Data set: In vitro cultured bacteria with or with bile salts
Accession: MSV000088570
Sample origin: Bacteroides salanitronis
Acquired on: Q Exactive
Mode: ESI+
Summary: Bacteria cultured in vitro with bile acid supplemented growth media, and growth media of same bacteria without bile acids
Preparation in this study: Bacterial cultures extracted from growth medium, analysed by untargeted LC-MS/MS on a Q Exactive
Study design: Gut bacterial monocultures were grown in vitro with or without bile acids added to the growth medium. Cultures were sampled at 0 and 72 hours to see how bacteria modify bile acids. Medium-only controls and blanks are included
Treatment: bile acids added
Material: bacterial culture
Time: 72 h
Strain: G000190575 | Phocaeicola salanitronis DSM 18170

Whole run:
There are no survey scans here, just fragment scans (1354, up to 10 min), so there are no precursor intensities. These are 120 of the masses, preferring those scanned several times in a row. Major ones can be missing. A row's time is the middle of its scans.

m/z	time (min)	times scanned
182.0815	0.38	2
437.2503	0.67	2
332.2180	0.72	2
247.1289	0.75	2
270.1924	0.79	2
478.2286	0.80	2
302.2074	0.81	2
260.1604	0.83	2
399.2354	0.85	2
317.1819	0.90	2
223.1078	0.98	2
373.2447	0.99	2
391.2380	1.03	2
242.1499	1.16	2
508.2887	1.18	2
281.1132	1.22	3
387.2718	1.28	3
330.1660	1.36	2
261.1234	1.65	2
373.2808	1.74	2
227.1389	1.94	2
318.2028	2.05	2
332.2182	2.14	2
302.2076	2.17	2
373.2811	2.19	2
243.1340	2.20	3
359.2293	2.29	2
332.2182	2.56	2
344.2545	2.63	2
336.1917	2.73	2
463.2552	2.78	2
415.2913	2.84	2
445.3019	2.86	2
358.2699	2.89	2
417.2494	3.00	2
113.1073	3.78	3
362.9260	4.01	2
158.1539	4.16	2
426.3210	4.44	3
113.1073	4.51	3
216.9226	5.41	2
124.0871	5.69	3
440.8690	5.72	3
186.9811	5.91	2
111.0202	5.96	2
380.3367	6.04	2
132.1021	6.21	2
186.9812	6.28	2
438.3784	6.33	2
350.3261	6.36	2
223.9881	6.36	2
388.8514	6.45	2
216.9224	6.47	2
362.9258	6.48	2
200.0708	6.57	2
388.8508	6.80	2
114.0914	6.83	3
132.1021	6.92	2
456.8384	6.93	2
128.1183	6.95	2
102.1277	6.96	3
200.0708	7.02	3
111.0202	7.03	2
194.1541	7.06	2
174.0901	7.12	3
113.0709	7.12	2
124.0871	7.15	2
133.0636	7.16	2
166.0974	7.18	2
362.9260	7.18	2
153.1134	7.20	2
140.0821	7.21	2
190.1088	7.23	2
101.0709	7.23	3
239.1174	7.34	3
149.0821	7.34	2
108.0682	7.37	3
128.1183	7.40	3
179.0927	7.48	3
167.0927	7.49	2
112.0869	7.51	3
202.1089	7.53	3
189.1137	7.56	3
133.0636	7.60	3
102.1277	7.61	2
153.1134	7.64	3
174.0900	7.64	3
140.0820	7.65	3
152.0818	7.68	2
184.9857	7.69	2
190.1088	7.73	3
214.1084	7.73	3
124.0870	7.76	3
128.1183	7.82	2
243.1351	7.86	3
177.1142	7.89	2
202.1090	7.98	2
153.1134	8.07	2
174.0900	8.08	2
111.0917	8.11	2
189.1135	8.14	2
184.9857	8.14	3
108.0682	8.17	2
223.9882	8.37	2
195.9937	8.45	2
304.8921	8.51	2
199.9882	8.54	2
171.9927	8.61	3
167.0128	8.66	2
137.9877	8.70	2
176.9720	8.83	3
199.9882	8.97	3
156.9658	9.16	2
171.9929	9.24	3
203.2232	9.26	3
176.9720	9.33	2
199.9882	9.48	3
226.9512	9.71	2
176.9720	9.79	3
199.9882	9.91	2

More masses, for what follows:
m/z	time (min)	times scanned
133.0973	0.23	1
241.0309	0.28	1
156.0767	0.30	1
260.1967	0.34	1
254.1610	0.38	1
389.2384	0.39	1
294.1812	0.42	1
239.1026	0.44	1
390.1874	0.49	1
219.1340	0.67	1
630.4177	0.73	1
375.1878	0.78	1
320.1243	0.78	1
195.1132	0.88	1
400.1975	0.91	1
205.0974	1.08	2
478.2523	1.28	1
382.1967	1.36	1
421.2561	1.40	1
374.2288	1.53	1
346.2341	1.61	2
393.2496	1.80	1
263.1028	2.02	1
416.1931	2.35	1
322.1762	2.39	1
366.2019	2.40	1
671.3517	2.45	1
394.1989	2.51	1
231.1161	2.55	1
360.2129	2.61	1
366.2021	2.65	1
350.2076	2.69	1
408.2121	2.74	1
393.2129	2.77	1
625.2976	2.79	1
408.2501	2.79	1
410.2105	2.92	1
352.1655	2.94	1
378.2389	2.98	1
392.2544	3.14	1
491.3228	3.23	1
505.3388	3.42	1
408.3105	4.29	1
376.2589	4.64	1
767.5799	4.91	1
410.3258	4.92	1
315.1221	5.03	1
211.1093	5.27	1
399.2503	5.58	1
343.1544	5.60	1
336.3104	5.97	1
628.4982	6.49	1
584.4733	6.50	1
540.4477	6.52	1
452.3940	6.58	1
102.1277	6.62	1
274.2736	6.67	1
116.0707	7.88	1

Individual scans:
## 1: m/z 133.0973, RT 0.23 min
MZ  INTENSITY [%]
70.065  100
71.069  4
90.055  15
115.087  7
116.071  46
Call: [M+H]+ of C5H12N2O2, probably Ornithine, NCCCC(N)C(=O)O. Confidence 0.82. Likely class: Carboxylic acids and derivatives.
Chance of each structure for C5H12N2O2 [M+H]+: 82% Ornithine, NCCCC(N)C(=O)O; 18% other
Annotated peaks: 70.065 C4H8N+ (loss of CH5NO2); 90.055 C3H8NO2+ (loss of C2H5N); 115.087 C5H11N2O+ (loss of H2O); 116.071 C5H10NO2+ (loss of NH3)

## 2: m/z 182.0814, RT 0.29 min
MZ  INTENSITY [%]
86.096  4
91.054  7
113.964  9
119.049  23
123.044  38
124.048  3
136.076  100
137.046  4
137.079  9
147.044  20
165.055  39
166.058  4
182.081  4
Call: C9H11NO3, seen as [M+H]+. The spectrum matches Tyrosine, NC(Cc1ccc(O)cc1)C(=O)O (MSI level 2). Compound class: Organic acids and derivatives > Carboxylic acids and derivatives.
Annotated peaks: 91.054 C7H7+ (loss of C2H5NO3); 119.049 C8H7O+ (loss of CH5NO2); 123.044 C7H7O2+ (loss of C2H5NO); 136.076 C8H10NO+ (loss of CH2O2); 147.044 C9H7O2+ (loss of H2O + NH3); 165.055 C9H9O3+ (loss of NH3); 182.081 precursor

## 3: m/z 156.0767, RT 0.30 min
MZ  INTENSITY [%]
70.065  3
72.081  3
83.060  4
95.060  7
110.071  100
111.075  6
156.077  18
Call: Putatively histidine (C6H9N3O2, [M+H]+): NC(Cc1c[nH]cn1)C(=O)O. Compound class: Carboxylic acids and derivatives.
Annotated peaks: 70.065 C4H8N+ (loss of C2H2N2O2); 83.060 C4H7N2+ (*Cc1c[nH]cn1); 95.060 C5H7N2+ (loss of CH3NO2); 110.071 C5H8N3+ histidine immonium; 156.077 precursor

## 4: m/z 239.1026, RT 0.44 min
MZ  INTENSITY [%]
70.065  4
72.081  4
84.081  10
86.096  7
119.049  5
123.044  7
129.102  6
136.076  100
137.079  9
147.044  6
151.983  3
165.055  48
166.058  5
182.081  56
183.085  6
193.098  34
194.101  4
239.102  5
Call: Level 2: Gly-Tyr | C11H14N2O4 | [M+H]+ | C(Cc1ccc(O)cc1)(NC(=O)CN)C(=O)O. Class: Carboxylic acids and derivatives.
Annotated peaks: 70.065 C4H8N+; 72.081 C4H10N+; 84.081 C5H10N+; 86.096 C5H12N+; 119.049 C8H7O+; 123.044 C7H7O2+; 136.076 C8H10NO+ tyrosine immonium; 147.044 C9H7O2+ (loss of C2H8N2O2); 165.055 C9H9O3+ (*C(Cc1ccc(O)cc1)C(=O)O); 182.081 C9H12NO3+ (*NC(Cc1ccc(O)cc1)C(=O)O); 193.098 C10H13N2O2+ (loss of CH2O2); 239.102 precursor

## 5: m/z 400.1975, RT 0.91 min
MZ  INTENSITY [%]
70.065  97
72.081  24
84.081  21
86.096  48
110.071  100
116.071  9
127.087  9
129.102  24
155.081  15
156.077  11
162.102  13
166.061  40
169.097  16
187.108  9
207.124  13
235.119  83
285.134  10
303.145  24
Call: Likely O=C(O)C(Cc1ccccc1)NC(=O)C(Cc1cnc[nH]1)NC(=O)C1CCCN1 or a close isomer (C20H25N5O4, [M+H]+). Confidence 0.75. Likely class: Polypeptides.
Annotated peaks: 70.065 C4H8N+; 72.081 C4H10N+; 84.081 C5H10N+; 86.096 C5H12N+; 110.071 C5H8N3+; 116.071 C5H10NO2+; 127.087 C6H11N2O+; 129.102 C6H13N2O+; 155.081 C7H11N2O2+; 156.077 C6H10N3O2+; 162.102 C9H12N3+; 166.061 C7H8N3O2+; 169.097 C8H13N2O2+; 187.108 C8H15N2O3+; 207.124 C10H15N4O+; 235.119 C11H15N4O2+; 285.134 C15H17N4O2+; 303.145 C15H19N4O3+ (loss of C5H7NO)

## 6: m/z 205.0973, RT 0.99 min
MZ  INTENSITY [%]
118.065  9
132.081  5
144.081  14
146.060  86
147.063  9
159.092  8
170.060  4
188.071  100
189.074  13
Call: Neutral formula C11H12N2O2 ([M+H]+); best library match Tryptophan, SMILES O=C(O)C(N)Cc1c[nH]c2ccccc12. The isomer O=C(O)CNCc1c[nH]c2ccccc12 fits about as well.
Annotated peaks: 118.065 C8H8N+ (loss of C3H5NO2); 132.081 C9H10N+ (loss of C2H3NO2); 144.081 C10H10N+ (loss of CH3NO2); 146.060 C9H8NO+ (loss of C2H5NO); 159.092 C10H11N2+ (loss of CH2O2); 170.060 C11H8NO+ (loss of H2O + NH3); 188.071 C11H10NO2+ (loss of NH3)

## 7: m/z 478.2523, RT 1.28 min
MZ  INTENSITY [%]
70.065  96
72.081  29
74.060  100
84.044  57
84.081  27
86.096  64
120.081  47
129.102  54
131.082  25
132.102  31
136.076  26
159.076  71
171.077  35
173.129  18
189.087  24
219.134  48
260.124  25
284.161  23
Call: Tentatively CCC(C)C(NC(=O)C(CO)NC(=O)C(C)N)C(=O)NC(C(=O)NC(CO)C(=O)O)C(C)O or a related isomer (C19H35N5O9, [M+H]+). Confidence 0.51.
Annotated peaks: 70.065 C4H8N+; 72.081 C4H10N+; 74.060 C3H8NO+; 84.044 C4H6NO+; 84.081 C5H10N+; 86.096 C5H12N+; 120.081 C8H10N+; 129.102 C6H13N2O+; 131.082 C5H11N2O2+; 132.102 C6H14NO2+; 136.076 C8H10NO+; 159.076 C6H11N2O3+; 171.077 C7H11N2O3+; 173.129 C8H17N2O2+; 189.087 C7H13N2O4+; 219.134 C9H19N2O4+; 260.124 C10H18N3O5+; 284.161 C13H22N3O4+

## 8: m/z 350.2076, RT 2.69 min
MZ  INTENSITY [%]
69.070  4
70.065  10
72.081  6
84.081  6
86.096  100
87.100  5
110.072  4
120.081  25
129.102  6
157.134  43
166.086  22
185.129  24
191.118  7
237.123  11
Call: Likely Ile-Ala-Phe, CCC(C)C(N)C(=O)NC(C)C(=O)NC(Cc1ccccc1)C(=O)O or a close isomer (C18H27N3O4, [M+H]+). Confidence 0.72.
Annotated peaks: 70.065 C4H8N+; 72.081 C4H10N+; 84.081 C5H10N+; 86.096 C5H12N+; 120.081 C8H10N+; 129.102 C6H13N2O+; 157.134 C8H17N2O+; 166.086 C9H12NO2+; 185.129 C9H17N2O2+; 191.118 C11H15N2O+; 237.123 C12H17N2O3+

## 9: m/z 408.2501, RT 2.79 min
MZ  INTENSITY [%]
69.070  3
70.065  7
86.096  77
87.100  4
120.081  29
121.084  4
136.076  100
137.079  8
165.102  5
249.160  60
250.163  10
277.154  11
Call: Tentatively Tyr-Leu-Ile, CCC(C)C(NC(=O)C(CC(C)C)NC(=O)C(N)Cc1ccc(O)cc1)C(=O)O or a related isomer (C21H33N3O5, [M+H]+). Confidence 0.52.
Annotated peaks: 70.065 C4H8N+; 86.096 C5H12N+; 120.081 C8H10N+; 136.076 C8H10NO+; 165.102 C9H13N2O+; 249.160 C14H21N2O2+; 277.154 C15H21N2O3+

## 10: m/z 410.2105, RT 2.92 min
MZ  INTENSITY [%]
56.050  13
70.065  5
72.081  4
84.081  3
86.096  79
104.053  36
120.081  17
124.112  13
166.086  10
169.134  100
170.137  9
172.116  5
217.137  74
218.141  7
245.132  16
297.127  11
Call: Tentatively Ile-Met-Phe, CCC(C)C(N)C(=O)NC(CCSC)C(=O)NC(Cc1ccccc1)C(=O)O or a related isomer (C20H31N3O4S, [M+H]+). Confidence 0.52. Likely class: Polypeptides.
Chance of each structure for C20H31N3O4S [M+H]+: 13% Ile-Met-Phe, CCC(C)C(N)C(=O)NC(CCSC)C(=O)NC(Cc1ccccc1)C(=O)O; 7% Leu-Met-Phe, CSCCC(NC(=O)C(N)CC(C)C)C(=O)NC(Cc1ccccc1)C(=O)O; 80% other
Annotated peaks: 56.050 C3H6N+; 70.065 C4H8N+; 86.096 C5H12N+; 104.053 C4H10NS+; 120.081 C8H10N+; 124.112 C8H14N+; 166.086 C9H12NO2+; 169.134 C9H17N2O+; 172.116 C9H18NS+; 217.137 C10H21N2OS+; 297.127 C14H21N2O3S+

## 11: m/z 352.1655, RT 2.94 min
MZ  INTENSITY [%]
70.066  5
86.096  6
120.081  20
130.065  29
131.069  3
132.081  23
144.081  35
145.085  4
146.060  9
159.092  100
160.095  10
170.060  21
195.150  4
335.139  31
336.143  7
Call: C20H21N3O3, seen as [M+H]+. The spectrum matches Trp-Phe, NC(Cc1c[nH]c2ccccc12)C(=O)NC(Cc1ccccc1)C(=O)O (MSI level 2). No standard was run, so an isomer is possible. Compound class: Organic acids and derivatives / Carboxylic acids and derivatives.
Annotated peaks: 120.081 C8H10N+ phenylalanine immonium; 130.065 C9H8N+ indolylmethyl (quinolinium); 132.081 C9H10N+ (*Cc1c[nH]c2ccccc12); 144.081 C10H10N+; 146.060 C9H8NO+; 159.092 C10H11N2+ tryptophan immonium; 170.060 C11H8NO+; 335.139 C20H19N2O3+ (loss of NH3)

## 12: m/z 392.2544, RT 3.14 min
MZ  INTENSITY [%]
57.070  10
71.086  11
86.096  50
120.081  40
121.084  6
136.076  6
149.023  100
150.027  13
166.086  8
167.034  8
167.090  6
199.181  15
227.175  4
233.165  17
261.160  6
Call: Tentatively Leu-Leu-Phe, CC(C)CC(N)C(=O)NC(CC(C)C)C(=O)NC(Cc1ccccc1)C(=O)O or a related isomer (C21H33N3O4, [M+H]+). Confidence 0.52.
Chance of each structure for C21H33N3O4 [M+H]+: 23% Leu-Leu-Phe, CC(C)CC(N)C(=O)NC(CC(C)C)C(=O)NC(Cc1ccccc1)C(=O)O; 10% Leu-Ile-Phe, CCC(C)C(NC(=O)C(N)CC(C)C)C(=O)NC(Cc1ccccc1)C(=O)O; 6% Ile-Leu-Phe, CCC(C)C(N)C(=O)NC(CC(C)C)C(=O)NC(Cc1ccccc1)C(=O)O; 6% Ile-Ile-Phe, CCC(C)C(N)C(=O)NC(C(=O)NC(Cc1ccccc1)C(=O)O)C(C)CC; 55% other
Annotated peaks: 57.070 C4H9+; 71.086 C5H11+; 86.096 C5H12N+; 120.081 C8H10N+; 136.076 C8H10NO+; 149.023 C8H5O3+; 166.086 C9H12NO2+; 167.034 C8H7O4+; 199.181 C11H23N2O+; 233.165 C14H21N2O+; 261.160 C15H21N2O2+

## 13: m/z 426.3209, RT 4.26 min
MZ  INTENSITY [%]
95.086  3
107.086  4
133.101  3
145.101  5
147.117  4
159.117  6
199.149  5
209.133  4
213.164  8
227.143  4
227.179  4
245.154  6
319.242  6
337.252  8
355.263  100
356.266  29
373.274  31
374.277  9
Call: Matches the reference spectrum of cholic acid. Formula C24H40O5, ion [M+NH4]+, structure CC(CCC(=O)O)C1CCC2C3C(O)CC4CC(O)CCC4(C)C3CC(O)C12C. Belongs to Steroids and steroid derivatives.
Annotated peaks: 95.086 C7H11+; 107.086 C8H11+; 133.101 C10H13+; 145.101 C11H13+; 147.117 C11H15+; 159.117 C12H15+; 199.149 C15H19+; 209.133 C16H17+; 213.164 C16H21+; 227.143 C16H19O+; 227.179 C17H23+; 337.252 C24H33O+; 355.263 C24H35O2+; 373.274 C24H37O3+ (loss of 2 H2O + NH3)

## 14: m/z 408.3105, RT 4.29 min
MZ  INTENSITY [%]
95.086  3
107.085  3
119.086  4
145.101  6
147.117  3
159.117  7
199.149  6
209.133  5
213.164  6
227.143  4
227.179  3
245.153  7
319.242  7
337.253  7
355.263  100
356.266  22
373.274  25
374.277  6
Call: Tentatively 7alpha-hydroxy-3-oxo-5beta-cholan-24-oate, CC(CCC(=O)O)C1CCC2C3C(O)CC4CC(=O)CCC4(C)C3CCC12C or a related isomer (C24H38O4, [M+NH4]+). Confidence 0.68. Likely class: Steroids and steroid derivatives.
Annotated peaks: 145.101 C11H13+; 159.117 C12H15+; 199.149 C15H19+; 209.133 C16H17+; 213.164 C16H21+; 319.242 C24H31+; 337.253 C24H33O+; 355.263 C24H35O2+ (loss of 2 H2O + NH3); 373.274 C24H37O3+ (loss of H2O + NH3)

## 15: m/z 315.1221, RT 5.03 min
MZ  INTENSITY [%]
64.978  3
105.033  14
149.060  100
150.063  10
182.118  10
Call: [M+H]+ of C18H18O5, probably Diethylene glycol dibenzoate, O=C(OCCOCCOC(=O)c1ccccc1)c1ccccc1. Confidence 0.83.
Chance of each structure for C18H18O5 [M+H]+: 83% Diethylene glycol dibenzoate, O=C(OCCOCCOC(=O)c1ccccc1)c1ccccc1; 17% other
Annotated peaks: 105.033 C7H5O+ benzoyl; 149.060 C9H9O2+ (*CCOC(=O)c1ccccc1)

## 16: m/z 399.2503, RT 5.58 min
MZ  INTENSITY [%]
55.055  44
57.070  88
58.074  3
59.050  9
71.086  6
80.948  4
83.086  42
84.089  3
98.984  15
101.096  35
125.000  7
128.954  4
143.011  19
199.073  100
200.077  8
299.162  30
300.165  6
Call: Best structure, with high confidence: Tri(butoxyethyl)phosphate, CCCCOCCOP(=O)(OCCOCCCC)OCCOCCCC (C18H39O7P, [M+H]+). Confidence 0.96. Likely class: Organic phosphoric acids and derivatives.
Chance of each structure for C18H39O7P [M+H]+: 96% Tri(butoxyethyl)phosphate, CCCCOCCOP(=O)(OCCOCCCC)OCCOCCCC; 4% other
Annotated peaks: 55.055 C4H7+; 57.070 C4H9+ (*CCCC); 59.050 C3H7O+; 71.086 C5H11+; 83.086 C6H11+; 98.984 H4O4P+; 101.096 C6H13O+ (*CCOCCCC); 125.000 C2H6O4P+; 143.011 C2H8O5P+; 199.073 C6H16O5P+; 299.162 C12H28O6P+ (*OP(=O)(OCCOCCCC)OCCOCCCC)

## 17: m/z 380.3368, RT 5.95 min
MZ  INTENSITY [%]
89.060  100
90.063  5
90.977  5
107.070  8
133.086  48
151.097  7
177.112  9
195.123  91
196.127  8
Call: Tentatively 3,6,9,12-Tetraoxatetracosan-1-ol, CCCCCCCCCCCCOCCOCCOCCOCCO or a related isomer (C20H42O5, [M+NH4]+). Confidence 0.69. Likely class: Organooxygen compounds.
Annotated peaks: 107.070 C4H11O3+; 151.097 C6H15O4+; 195.123 C8H19O5+

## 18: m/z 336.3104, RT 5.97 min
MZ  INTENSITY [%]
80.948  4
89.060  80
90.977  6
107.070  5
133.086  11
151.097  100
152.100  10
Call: Likely Triethylene Glycol Monododecyl Ether, CCCCCCCCCCCCOCCOCCOCCO or a close isomer (C18H38O4, [M+NH4]+). Confidence 0.78.
Annotated peaks: 107.070 C4H11O3+; 151.097 C6H15O4+

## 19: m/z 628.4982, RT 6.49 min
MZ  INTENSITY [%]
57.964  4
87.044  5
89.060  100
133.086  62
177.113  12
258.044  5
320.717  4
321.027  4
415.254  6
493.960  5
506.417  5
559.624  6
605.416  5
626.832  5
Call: Tentatively CCCCCCCCCCCCCCOCCOCCOCCOCCOCCOCCOCCOCCOCCO or a related isomer (C32H66O10, [M+NH4]+). Confidence 0.65. Likely class: Organooxygen compounds.
Annotated peaks: 87.044 C4H7O2+; 89.060 C4H9O2+; 133.086 C6H13O3+; 177.113 C8H17O4+; 415.254 C18H39O10+

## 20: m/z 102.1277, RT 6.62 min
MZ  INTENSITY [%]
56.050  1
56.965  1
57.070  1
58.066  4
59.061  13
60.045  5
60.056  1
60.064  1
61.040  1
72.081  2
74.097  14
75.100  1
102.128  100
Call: [M+H]+ of C6H15N, probably Triethylamine, CCN(CC)CC. Confidence 0.80.
Chance of each structure for C6H15N [M+H]+: 80% Triethylamine, CCN(CC)CC; 20% other
Annotated peaks: 57.070 C4H9+ (loss of C2H7N); 58.066 C3H8N+ (loss of C3H8); 72.081 C4H10N+ (loss of C2H6); 74.097 C4H12N+ (loss of C2H4); 102.128 precursor

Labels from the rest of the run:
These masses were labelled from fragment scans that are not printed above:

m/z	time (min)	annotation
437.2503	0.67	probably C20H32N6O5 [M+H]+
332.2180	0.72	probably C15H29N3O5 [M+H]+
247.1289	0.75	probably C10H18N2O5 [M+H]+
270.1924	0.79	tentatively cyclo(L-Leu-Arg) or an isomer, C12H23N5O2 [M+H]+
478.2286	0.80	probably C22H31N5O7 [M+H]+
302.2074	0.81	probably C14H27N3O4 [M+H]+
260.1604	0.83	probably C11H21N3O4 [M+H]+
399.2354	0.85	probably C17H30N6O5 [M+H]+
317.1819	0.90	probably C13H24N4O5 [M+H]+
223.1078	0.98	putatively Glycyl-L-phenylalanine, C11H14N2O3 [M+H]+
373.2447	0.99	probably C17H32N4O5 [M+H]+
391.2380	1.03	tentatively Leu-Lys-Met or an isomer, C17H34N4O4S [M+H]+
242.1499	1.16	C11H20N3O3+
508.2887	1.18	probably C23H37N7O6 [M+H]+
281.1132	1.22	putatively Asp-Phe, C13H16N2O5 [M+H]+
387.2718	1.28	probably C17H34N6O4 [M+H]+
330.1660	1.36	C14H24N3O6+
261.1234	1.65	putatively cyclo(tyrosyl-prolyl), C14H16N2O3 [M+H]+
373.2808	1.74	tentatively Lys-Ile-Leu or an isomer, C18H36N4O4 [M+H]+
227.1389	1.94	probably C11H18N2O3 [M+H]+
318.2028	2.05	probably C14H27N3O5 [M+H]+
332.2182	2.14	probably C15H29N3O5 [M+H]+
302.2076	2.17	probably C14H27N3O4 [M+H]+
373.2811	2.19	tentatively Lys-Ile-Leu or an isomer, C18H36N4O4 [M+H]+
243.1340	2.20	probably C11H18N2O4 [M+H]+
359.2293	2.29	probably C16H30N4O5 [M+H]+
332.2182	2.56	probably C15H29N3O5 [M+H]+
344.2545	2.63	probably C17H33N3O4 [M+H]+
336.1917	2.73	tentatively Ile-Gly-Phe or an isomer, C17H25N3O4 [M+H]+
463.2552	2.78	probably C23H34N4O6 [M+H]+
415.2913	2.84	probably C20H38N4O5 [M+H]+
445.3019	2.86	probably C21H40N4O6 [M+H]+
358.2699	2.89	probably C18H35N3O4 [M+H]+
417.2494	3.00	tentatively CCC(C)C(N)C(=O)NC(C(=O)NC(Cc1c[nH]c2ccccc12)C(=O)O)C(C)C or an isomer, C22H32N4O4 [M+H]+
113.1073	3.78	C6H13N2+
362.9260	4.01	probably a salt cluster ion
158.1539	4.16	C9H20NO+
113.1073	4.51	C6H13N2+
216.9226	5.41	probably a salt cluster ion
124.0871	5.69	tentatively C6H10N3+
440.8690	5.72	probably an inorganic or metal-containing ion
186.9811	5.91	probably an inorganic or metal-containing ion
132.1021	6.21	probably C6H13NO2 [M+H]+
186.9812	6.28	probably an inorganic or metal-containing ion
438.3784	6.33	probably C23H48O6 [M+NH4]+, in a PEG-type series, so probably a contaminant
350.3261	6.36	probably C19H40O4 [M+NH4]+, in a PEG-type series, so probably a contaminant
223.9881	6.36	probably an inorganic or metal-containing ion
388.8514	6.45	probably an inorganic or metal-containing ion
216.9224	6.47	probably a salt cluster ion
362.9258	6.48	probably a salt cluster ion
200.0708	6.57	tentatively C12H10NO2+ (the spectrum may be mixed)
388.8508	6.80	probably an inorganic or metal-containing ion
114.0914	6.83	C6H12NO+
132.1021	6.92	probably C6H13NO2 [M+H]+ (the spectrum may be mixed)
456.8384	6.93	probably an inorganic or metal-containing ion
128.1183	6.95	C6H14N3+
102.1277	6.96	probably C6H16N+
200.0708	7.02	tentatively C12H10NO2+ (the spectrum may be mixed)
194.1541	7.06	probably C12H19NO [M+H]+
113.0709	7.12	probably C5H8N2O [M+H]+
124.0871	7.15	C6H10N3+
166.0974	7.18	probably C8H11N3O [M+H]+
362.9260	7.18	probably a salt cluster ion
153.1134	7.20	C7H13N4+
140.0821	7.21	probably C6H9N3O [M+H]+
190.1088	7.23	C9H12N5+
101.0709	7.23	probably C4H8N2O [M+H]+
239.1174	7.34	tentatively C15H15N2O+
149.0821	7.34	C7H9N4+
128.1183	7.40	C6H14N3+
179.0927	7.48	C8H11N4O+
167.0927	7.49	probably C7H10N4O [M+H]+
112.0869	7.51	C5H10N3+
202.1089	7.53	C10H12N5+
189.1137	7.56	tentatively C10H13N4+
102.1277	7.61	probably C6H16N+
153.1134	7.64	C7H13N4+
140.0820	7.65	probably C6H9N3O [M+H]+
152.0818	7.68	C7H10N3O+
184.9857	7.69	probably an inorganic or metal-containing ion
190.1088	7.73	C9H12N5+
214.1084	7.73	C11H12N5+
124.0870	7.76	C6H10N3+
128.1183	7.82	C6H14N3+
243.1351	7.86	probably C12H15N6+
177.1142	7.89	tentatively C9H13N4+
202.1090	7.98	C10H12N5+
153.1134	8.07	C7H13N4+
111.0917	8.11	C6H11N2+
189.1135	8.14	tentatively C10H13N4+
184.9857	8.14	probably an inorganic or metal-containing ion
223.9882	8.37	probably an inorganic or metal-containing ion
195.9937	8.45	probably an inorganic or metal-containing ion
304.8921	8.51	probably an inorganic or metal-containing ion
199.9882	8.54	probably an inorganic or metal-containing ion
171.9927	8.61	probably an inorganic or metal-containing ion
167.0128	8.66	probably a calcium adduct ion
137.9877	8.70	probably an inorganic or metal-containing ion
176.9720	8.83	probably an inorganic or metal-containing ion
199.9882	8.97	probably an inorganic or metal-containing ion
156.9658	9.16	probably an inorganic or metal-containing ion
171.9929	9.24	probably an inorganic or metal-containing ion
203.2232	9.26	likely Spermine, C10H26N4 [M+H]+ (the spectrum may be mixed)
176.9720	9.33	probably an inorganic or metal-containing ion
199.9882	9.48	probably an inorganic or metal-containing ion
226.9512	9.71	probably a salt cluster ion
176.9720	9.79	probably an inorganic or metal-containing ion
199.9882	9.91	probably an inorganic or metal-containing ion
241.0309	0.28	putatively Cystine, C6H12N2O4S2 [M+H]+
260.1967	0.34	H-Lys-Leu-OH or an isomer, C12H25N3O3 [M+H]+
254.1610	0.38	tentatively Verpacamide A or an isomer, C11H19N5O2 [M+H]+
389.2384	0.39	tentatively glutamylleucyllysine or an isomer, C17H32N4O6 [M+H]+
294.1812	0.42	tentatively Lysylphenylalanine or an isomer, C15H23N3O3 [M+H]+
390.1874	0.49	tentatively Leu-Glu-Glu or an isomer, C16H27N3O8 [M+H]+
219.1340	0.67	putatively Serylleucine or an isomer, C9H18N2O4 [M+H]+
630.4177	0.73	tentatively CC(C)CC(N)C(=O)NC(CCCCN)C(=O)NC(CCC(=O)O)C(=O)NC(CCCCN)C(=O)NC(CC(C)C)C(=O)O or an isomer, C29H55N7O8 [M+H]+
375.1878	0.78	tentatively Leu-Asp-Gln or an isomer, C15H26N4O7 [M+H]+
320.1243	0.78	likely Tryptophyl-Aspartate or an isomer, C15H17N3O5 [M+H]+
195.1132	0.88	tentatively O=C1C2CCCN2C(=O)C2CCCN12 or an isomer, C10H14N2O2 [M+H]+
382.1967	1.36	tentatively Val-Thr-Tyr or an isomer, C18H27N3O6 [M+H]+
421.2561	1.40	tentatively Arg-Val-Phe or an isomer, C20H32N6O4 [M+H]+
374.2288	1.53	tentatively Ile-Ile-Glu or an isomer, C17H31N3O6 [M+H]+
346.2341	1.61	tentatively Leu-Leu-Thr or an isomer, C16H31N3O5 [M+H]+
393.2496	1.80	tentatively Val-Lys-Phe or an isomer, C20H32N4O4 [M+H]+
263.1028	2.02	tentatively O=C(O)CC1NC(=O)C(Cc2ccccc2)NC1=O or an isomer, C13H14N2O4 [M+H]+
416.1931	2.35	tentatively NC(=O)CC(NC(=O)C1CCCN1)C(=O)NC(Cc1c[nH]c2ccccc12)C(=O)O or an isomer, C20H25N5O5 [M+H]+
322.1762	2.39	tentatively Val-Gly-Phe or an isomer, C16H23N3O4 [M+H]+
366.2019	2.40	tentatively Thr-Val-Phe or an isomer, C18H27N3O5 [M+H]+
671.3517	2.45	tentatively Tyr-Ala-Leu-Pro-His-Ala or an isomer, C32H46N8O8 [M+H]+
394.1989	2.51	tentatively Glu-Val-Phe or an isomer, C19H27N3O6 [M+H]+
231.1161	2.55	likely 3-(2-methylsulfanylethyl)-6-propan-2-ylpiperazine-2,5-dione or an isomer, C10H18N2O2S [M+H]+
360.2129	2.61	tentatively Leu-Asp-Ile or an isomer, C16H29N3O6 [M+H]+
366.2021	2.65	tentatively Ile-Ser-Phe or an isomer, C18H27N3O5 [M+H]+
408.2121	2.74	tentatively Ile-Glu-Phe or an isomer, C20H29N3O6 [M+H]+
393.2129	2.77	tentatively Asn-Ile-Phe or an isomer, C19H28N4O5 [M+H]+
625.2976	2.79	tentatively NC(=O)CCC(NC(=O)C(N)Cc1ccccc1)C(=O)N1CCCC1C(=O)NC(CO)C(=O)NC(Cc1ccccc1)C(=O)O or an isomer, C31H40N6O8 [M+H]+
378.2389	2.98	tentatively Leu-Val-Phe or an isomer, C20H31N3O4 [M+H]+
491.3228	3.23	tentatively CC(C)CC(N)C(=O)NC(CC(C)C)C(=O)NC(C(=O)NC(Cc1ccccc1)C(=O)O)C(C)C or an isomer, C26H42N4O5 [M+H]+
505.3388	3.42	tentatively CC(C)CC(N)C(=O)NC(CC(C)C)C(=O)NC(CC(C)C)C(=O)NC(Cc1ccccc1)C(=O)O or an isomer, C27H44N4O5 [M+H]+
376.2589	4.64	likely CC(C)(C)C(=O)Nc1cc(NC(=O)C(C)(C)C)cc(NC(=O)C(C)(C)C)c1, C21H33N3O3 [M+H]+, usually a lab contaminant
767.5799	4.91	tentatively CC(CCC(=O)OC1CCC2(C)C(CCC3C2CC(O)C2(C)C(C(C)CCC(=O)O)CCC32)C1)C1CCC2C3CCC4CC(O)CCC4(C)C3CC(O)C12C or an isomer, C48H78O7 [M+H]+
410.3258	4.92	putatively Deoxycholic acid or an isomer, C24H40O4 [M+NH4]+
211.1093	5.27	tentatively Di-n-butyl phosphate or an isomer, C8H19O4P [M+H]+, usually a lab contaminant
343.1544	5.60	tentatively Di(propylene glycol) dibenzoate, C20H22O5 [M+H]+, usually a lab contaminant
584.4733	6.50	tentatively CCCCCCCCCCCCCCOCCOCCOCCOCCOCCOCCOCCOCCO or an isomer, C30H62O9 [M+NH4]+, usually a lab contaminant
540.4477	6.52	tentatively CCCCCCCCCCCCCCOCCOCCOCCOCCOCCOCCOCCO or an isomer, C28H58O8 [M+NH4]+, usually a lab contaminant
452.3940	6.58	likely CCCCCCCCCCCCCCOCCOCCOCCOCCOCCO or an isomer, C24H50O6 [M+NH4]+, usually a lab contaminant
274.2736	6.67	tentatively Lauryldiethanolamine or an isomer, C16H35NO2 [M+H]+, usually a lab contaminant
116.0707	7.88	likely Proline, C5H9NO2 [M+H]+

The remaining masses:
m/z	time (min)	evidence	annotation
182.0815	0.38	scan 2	putatively Tyrosine, C9H11NO3 [M+H]+
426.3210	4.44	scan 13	putatively cholic acid, C24H40O5 [M+NH4]+
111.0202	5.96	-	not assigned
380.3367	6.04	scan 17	tentatively 3,6,9,12-Tetraoxatetracosan-1-ol or an isomer, C20H42O5 [M+NH4]+, usually a lab contaminant
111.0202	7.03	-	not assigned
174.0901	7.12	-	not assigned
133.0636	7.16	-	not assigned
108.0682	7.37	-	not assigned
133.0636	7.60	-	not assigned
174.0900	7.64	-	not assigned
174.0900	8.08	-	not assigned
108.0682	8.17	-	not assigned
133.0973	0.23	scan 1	likely Ornithine, C5H12N2O2 [M+H]+
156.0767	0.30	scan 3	putatively histidine, C6H9N3O2 [M+H]+
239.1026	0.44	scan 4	putatively Gly-Tyr, C11H14N2O4 [M+H]+
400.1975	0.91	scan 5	likely O=C(O)C(Cc1ccccc1)NC(=O)C(Cc1cnc[nH]1)NC(=O)C1CCCN1 or an isomer, C20H25N5O4 [M+H]+
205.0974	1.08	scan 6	putatively Tryptophan or an isomer, C11H12N2O2 [M+H]+
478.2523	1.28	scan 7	tentatively CCC(C)C(NC(=O)C(CO)NC(=O)C(C)N)C(=O)NC(C(=O)NC(CO)C(=O)O)C(C)O or an isomer, C19H35N5O9 [M+H]+
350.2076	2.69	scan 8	likely Ile-Ala-Phe or an isomer, C18H27N3O4 [M+H]+
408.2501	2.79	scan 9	tentatively Tyr-Leu-Ile or an isomer, C21H33N3O5 [M+H]+
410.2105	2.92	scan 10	tentatively Ile-Met-Phe or an isomer, C20H31N3O4S [M+H]+
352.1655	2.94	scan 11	putatively Trp-Phe, C20H21N3O3 [M+H]+
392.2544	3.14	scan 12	tentatively Leu-Leu-Phe or an isomer, C21H33N3O4 [M+H]+
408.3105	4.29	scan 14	tentatively 7alpha-hydroxy-3-oxo-5beta-cholan-24-oate or an isomer, C24H38O4 [M+NH4]+
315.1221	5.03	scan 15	likely Diethylene glycol dibenzoate, C18H18O5 [M+H]+, usually a lab contaminant
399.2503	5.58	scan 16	Tri(butoxyethyl)phosphate, C18H39O7P [M+H]+, usually a lab contaminant
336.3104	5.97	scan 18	likely Triethylene Glycol Monododecyl Ether or an isomer, C18H38O4 [M+NH4]+, usually a lab contaminant
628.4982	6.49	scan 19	tentatively CCCCCCCCCCCCCCOCCOCCOCCOCCOCCOCCOCCOCCOCCO or an isomer, C32H66O10 [M+NH4]+, usually a lab contaminant
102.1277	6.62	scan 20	likely Triethylamine, C6H15N [M+H]+, usually a lab contaminant

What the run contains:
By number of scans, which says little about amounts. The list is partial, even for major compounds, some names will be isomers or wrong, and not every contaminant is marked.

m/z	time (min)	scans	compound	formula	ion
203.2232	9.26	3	likely Spermine (the spectrum may be mixed)	C10H26N4	[M+H]+
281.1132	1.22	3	putatively Asp-Phe	C13H16N2O5	[M+H]+
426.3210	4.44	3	putatively cholic acid	C24H40O5	[M+NH4]+
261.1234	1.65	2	putatively cyclo(tyrosyl-prolyl)	C14H16N2O3	[M+H]+
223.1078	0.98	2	putatively Glycyl-L-phenylalanine	C11H14N2O3	[M+H]+
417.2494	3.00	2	tentatively CCC(C)C(N)C(=O)NC(C(=O)NC(Cc1c[nH]c2ccccc12)C(=O)O)C(C)C or an isomer	C22H32N4O4	[M+H]+
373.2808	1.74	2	tentatively Lys-Ile-Leu or an isomer	C18H36N4O4	[M+H]+
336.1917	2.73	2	tentatively Ile-Gly-Phe or an isomer	C17H25N3O4	[M+H]+
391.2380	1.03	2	tentatively Leu-Lys-Met or an isomer	C17H34N4O4S	[M+H]+
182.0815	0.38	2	putatively Tyrosine	C9H11NO3	[M+H]+
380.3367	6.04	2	tentatively 3,6,9,12-Tetraoxatetracosan-1-ol or an isomer, usually a lab contaminant	C20H42O5	[M+NH4]+
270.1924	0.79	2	tentatively cyclo(L-Leu-Arg) or an isomer	C12H23N5O2	[M+H]+
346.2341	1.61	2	tentatively Leu-Leu-Thr or an isomer	C16H31N3O5	[M+H]+
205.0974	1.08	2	putatively Tryptophan or an isomer	C11H12N2O2	[M+H]+
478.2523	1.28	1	tentatively CCC(C)C(NC(=O)C(CO)NC(=O)C(C)N)C(=O)NC(C(=O)NC(CO)C(=O)O)C(C)O or an isomer	C19H35N5O9	[M+H]+
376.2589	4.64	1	likely CC(C)(C)C(=O)Nc1cc(NC(=O)C(C)(C)C)cc(NC(=O)C(C)(C)C)c1, usually a lab contaminant	C21H33N3O3	[M+H]+
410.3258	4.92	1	putatively Deoxycholic acid or an isomer	C24H40O4	[M+NH4]+
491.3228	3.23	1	tentatively CC(C)CC(N)C(=O)NC(CC(C)C)C(=O)NC(C(=O)NC(Cc1ccccc1)C(=O)O)C(C)C or an isomer	C26H42N4O5	[M+H]+
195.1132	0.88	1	tentatively O=C1C2CCCN2C(=O)C2CCCN12 or an isomer	C10H14N2O2	[M+H]+
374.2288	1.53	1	tentatively Ile-Ile-Glu or an isomer	C17H31N3O6	[M+H]+
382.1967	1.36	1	tentatively Val-Thr-Tyr or an isomer	C18H27N3O6	[M+H]+
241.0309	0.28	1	putatively Cystine	C6H12N2O4S2	[M+H]+
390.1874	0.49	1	tentatively Leu-Glu-Glu or an isomer	C16H27N3O8	[M+H]+
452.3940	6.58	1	likely CCCCCCCCCCCCCCOCCOCCOCCOCCOCCO or an isomer, usually a lab contaminant	C24H50O6	[M+NH4]+
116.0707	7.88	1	likely Proline	C5H9NO2	[M+H]+
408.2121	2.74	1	tentatively Ile-Glu-Phe or an isomer	C20H29N3O6	[M+H]+
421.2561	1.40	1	tentatively Arg-Val-Phe or an isomer	C20H32N6O4	[M+H]+
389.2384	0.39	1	tentatively glutamylleucyllysine or an isomer	C17H32N4O6	[M+H]+
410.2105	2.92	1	tentatively Ile-Met-Phe or an isomer	C20H31N3O4S	[M+H]+
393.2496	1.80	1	tentatively Val-Lys-Phe or an isomer	C20H32N4O4	[M+H]+
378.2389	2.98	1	tentatively Leu-Val-Phe or an isomer	C20H31N3O4	[M+H]+
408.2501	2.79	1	tentatively Tyr-Leu-Ile or an isomer	C21H33N3O5	[M+H]+
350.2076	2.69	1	likely Ile-Ala-Phe or an isomer	C18H27N3O4	[M+H]+
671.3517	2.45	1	tentatively Tyr-Ala-Leu-Pro-His-Ala or an isomer	C32H46N8O8	[M+H]+
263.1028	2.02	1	tentatively O=C(O)CC1NC(=O)C(Cc2ccccc2)NC1=O or an isomer	C13H14N2O4	[M+H]+
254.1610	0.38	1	tentatively Verpacamide A or an isomer	C11H19N5O2	[M+H]+
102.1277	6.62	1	likely Triethylamine, usually a lab contaminant	C6H15N	[M+H]+
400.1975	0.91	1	likely O=C(O)C(Cc1ccccc1)NC(=O)C(Cc1cnc[nH]1)NC(=O)C1CCCN1 or an isomer	C20H25N5O4	[M+H]+
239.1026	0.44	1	putatively Gly-Tyr	C11H14N2O4	[M+H]+
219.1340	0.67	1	putatively Serylleucine or an isomer	C9H18N2O4	[M+H]+
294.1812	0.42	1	tentatively Lysylphenylalanine or an isomer	C15H23N3O3	[M+H]+
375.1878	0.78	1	tentatively Leu-Asp-Gln or an isomer	C15H26N4O7	[M+H]+
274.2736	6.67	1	tentatively Lauryldiethanolamine or an isomer, usually a lab contaminant	C16H35NO2	[M+H]+
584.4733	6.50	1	tentatively CCCCCCCCCCCCCCOCCOCCOCCOCCOCCOCCOCCOCCO or an isomer, usually a lab contaminant	C30H62O9	[M+NH4]+
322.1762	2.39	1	tentatively Val-Gly-Phe or an isomer	C16H23N3O4	[M+H]+
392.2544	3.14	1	tentatively Leu-Leu-Phe or an isomer	C21H33N3O4	[M+H]+
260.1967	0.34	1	H-Lys-Leu-OH or an isomer	C12H25N3O3	[M+H]+
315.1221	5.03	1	likely Diethylene glycol dibenzoate, usually a lab contaminant	C18H18O5	[M+H]+
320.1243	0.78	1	likely Tryptophyl-Aspartate or an isomer	C15H17N3O5	[M+H]+
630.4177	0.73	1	tentatively CC(C)CC(N)C(=O)NC(CCCCN)C(=O)NC(CCC(=O)O)C(=O)NC(CCCCN)C(=O)NC(CC(C)C)C(=O)O or an isomer	C29H55N7O8	[M+H]+
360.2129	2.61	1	tentatively Leu-Asp-Ile or an isomer	C16H29N3O6	[M+H]+
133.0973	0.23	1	likely Ornithine	C5H12N2O2	[M+H]+
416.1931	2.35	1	tentatively NC(=O)CC(NC(=O)C1CCCN1)C(=O)NC(Cc1c[nH]c2ccccc12)C(=O)O or an isomer	C20H25N5O5	[M+H]+
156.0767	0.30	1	putatively histidine	C6H9N3O2	[M+H]+
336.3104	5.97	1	likely Triethylene Glycol Monododecyl Ether or an isomer, usually a lab contaminant	C18H38O4	[M+NH4]+
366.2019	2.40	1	tentatively Thr-Val-Phe or an isomer	C18H27N3O5	[M+H]+
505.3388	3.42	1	tentatively CC(C)CC(N)C(=O)NC(CC(C)C)C(=O)NC(CC(C)C)C(=O)NC(Cc1ccccc1)C(=O)O or an isomer	C27H44N4O5	[M+H]+
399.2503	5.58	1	Tri(butoxyethyl)phosphate, usually a lab contaminant	C18H39O7P	[M+H]+
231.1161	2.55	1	likely 3-(2-methylsulfanylethyl)-6-propan-2-ylpiperazine-2,5-dione or an isomer	C10H18N2O2S	[M+H]+
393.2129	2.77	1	tentatively Asn-Ile-Phe or an isomer	C19H28N4O5	[M+H]+
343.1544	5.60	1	tentatively Di(propylene glycol) dibenzoate, usually a lab contaminant	C20H22O5	[M+H]+
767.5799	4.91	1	tentatively CC(CCC(=O)OC1CCC2(C)C(CCC3C2CC(O)C2(C)C(C(C)CCC(=O)O)CCC32)C1)C1CCC2C3CCC4CC(O)CCC4(C)C3CC(O)C12C or an isomer	C48H78O7	[M+H]+
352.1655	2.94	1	putatively Trp-Phe	C20H21N3O3	[M+H]+
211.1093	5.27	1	tentatively Di-n-butyl phosphate or an isomer, usually a lab contaminant	C8H19O4P	[M+H]+
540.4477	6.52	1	tentatively CCCCCCCCCCCCCCOCCOCCOCCOCCOCCOCCOCCO or an isomer, usually a lab contaminant	C28H58O8	[M+NH4]+
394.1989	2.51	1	tentatively Glu-Val-Phe or an isomer	C19H27N3O6	[M+H]+
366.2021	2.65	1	tentatively Ile-Ser-Phe or an isomer	C18H27N3O5	[M+H]+
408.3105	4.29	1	tentatively 7alpha-hydroxy-3-oxo-5beta-cholan-24-oate or an isomer	C24H38O4	[M+NH4]+
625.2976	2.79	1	tentatively NC(=O)CCC(NC(=O)C(N)Cc1ccccc1)C(=O)N1CCCC1C(=O)NC(CO)C(=O)NC(Cc1ccccc1)C(=O)O or an isomer	C31H40N6O8	[M+H]+
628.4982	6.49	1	tentatively CCCCCCCCCCCCCCOCCOCCOCCOCCOCCOCCOCCOCCOCCO or an isomer, usually a lab contaminant	C32H66O10	[M+NH4]+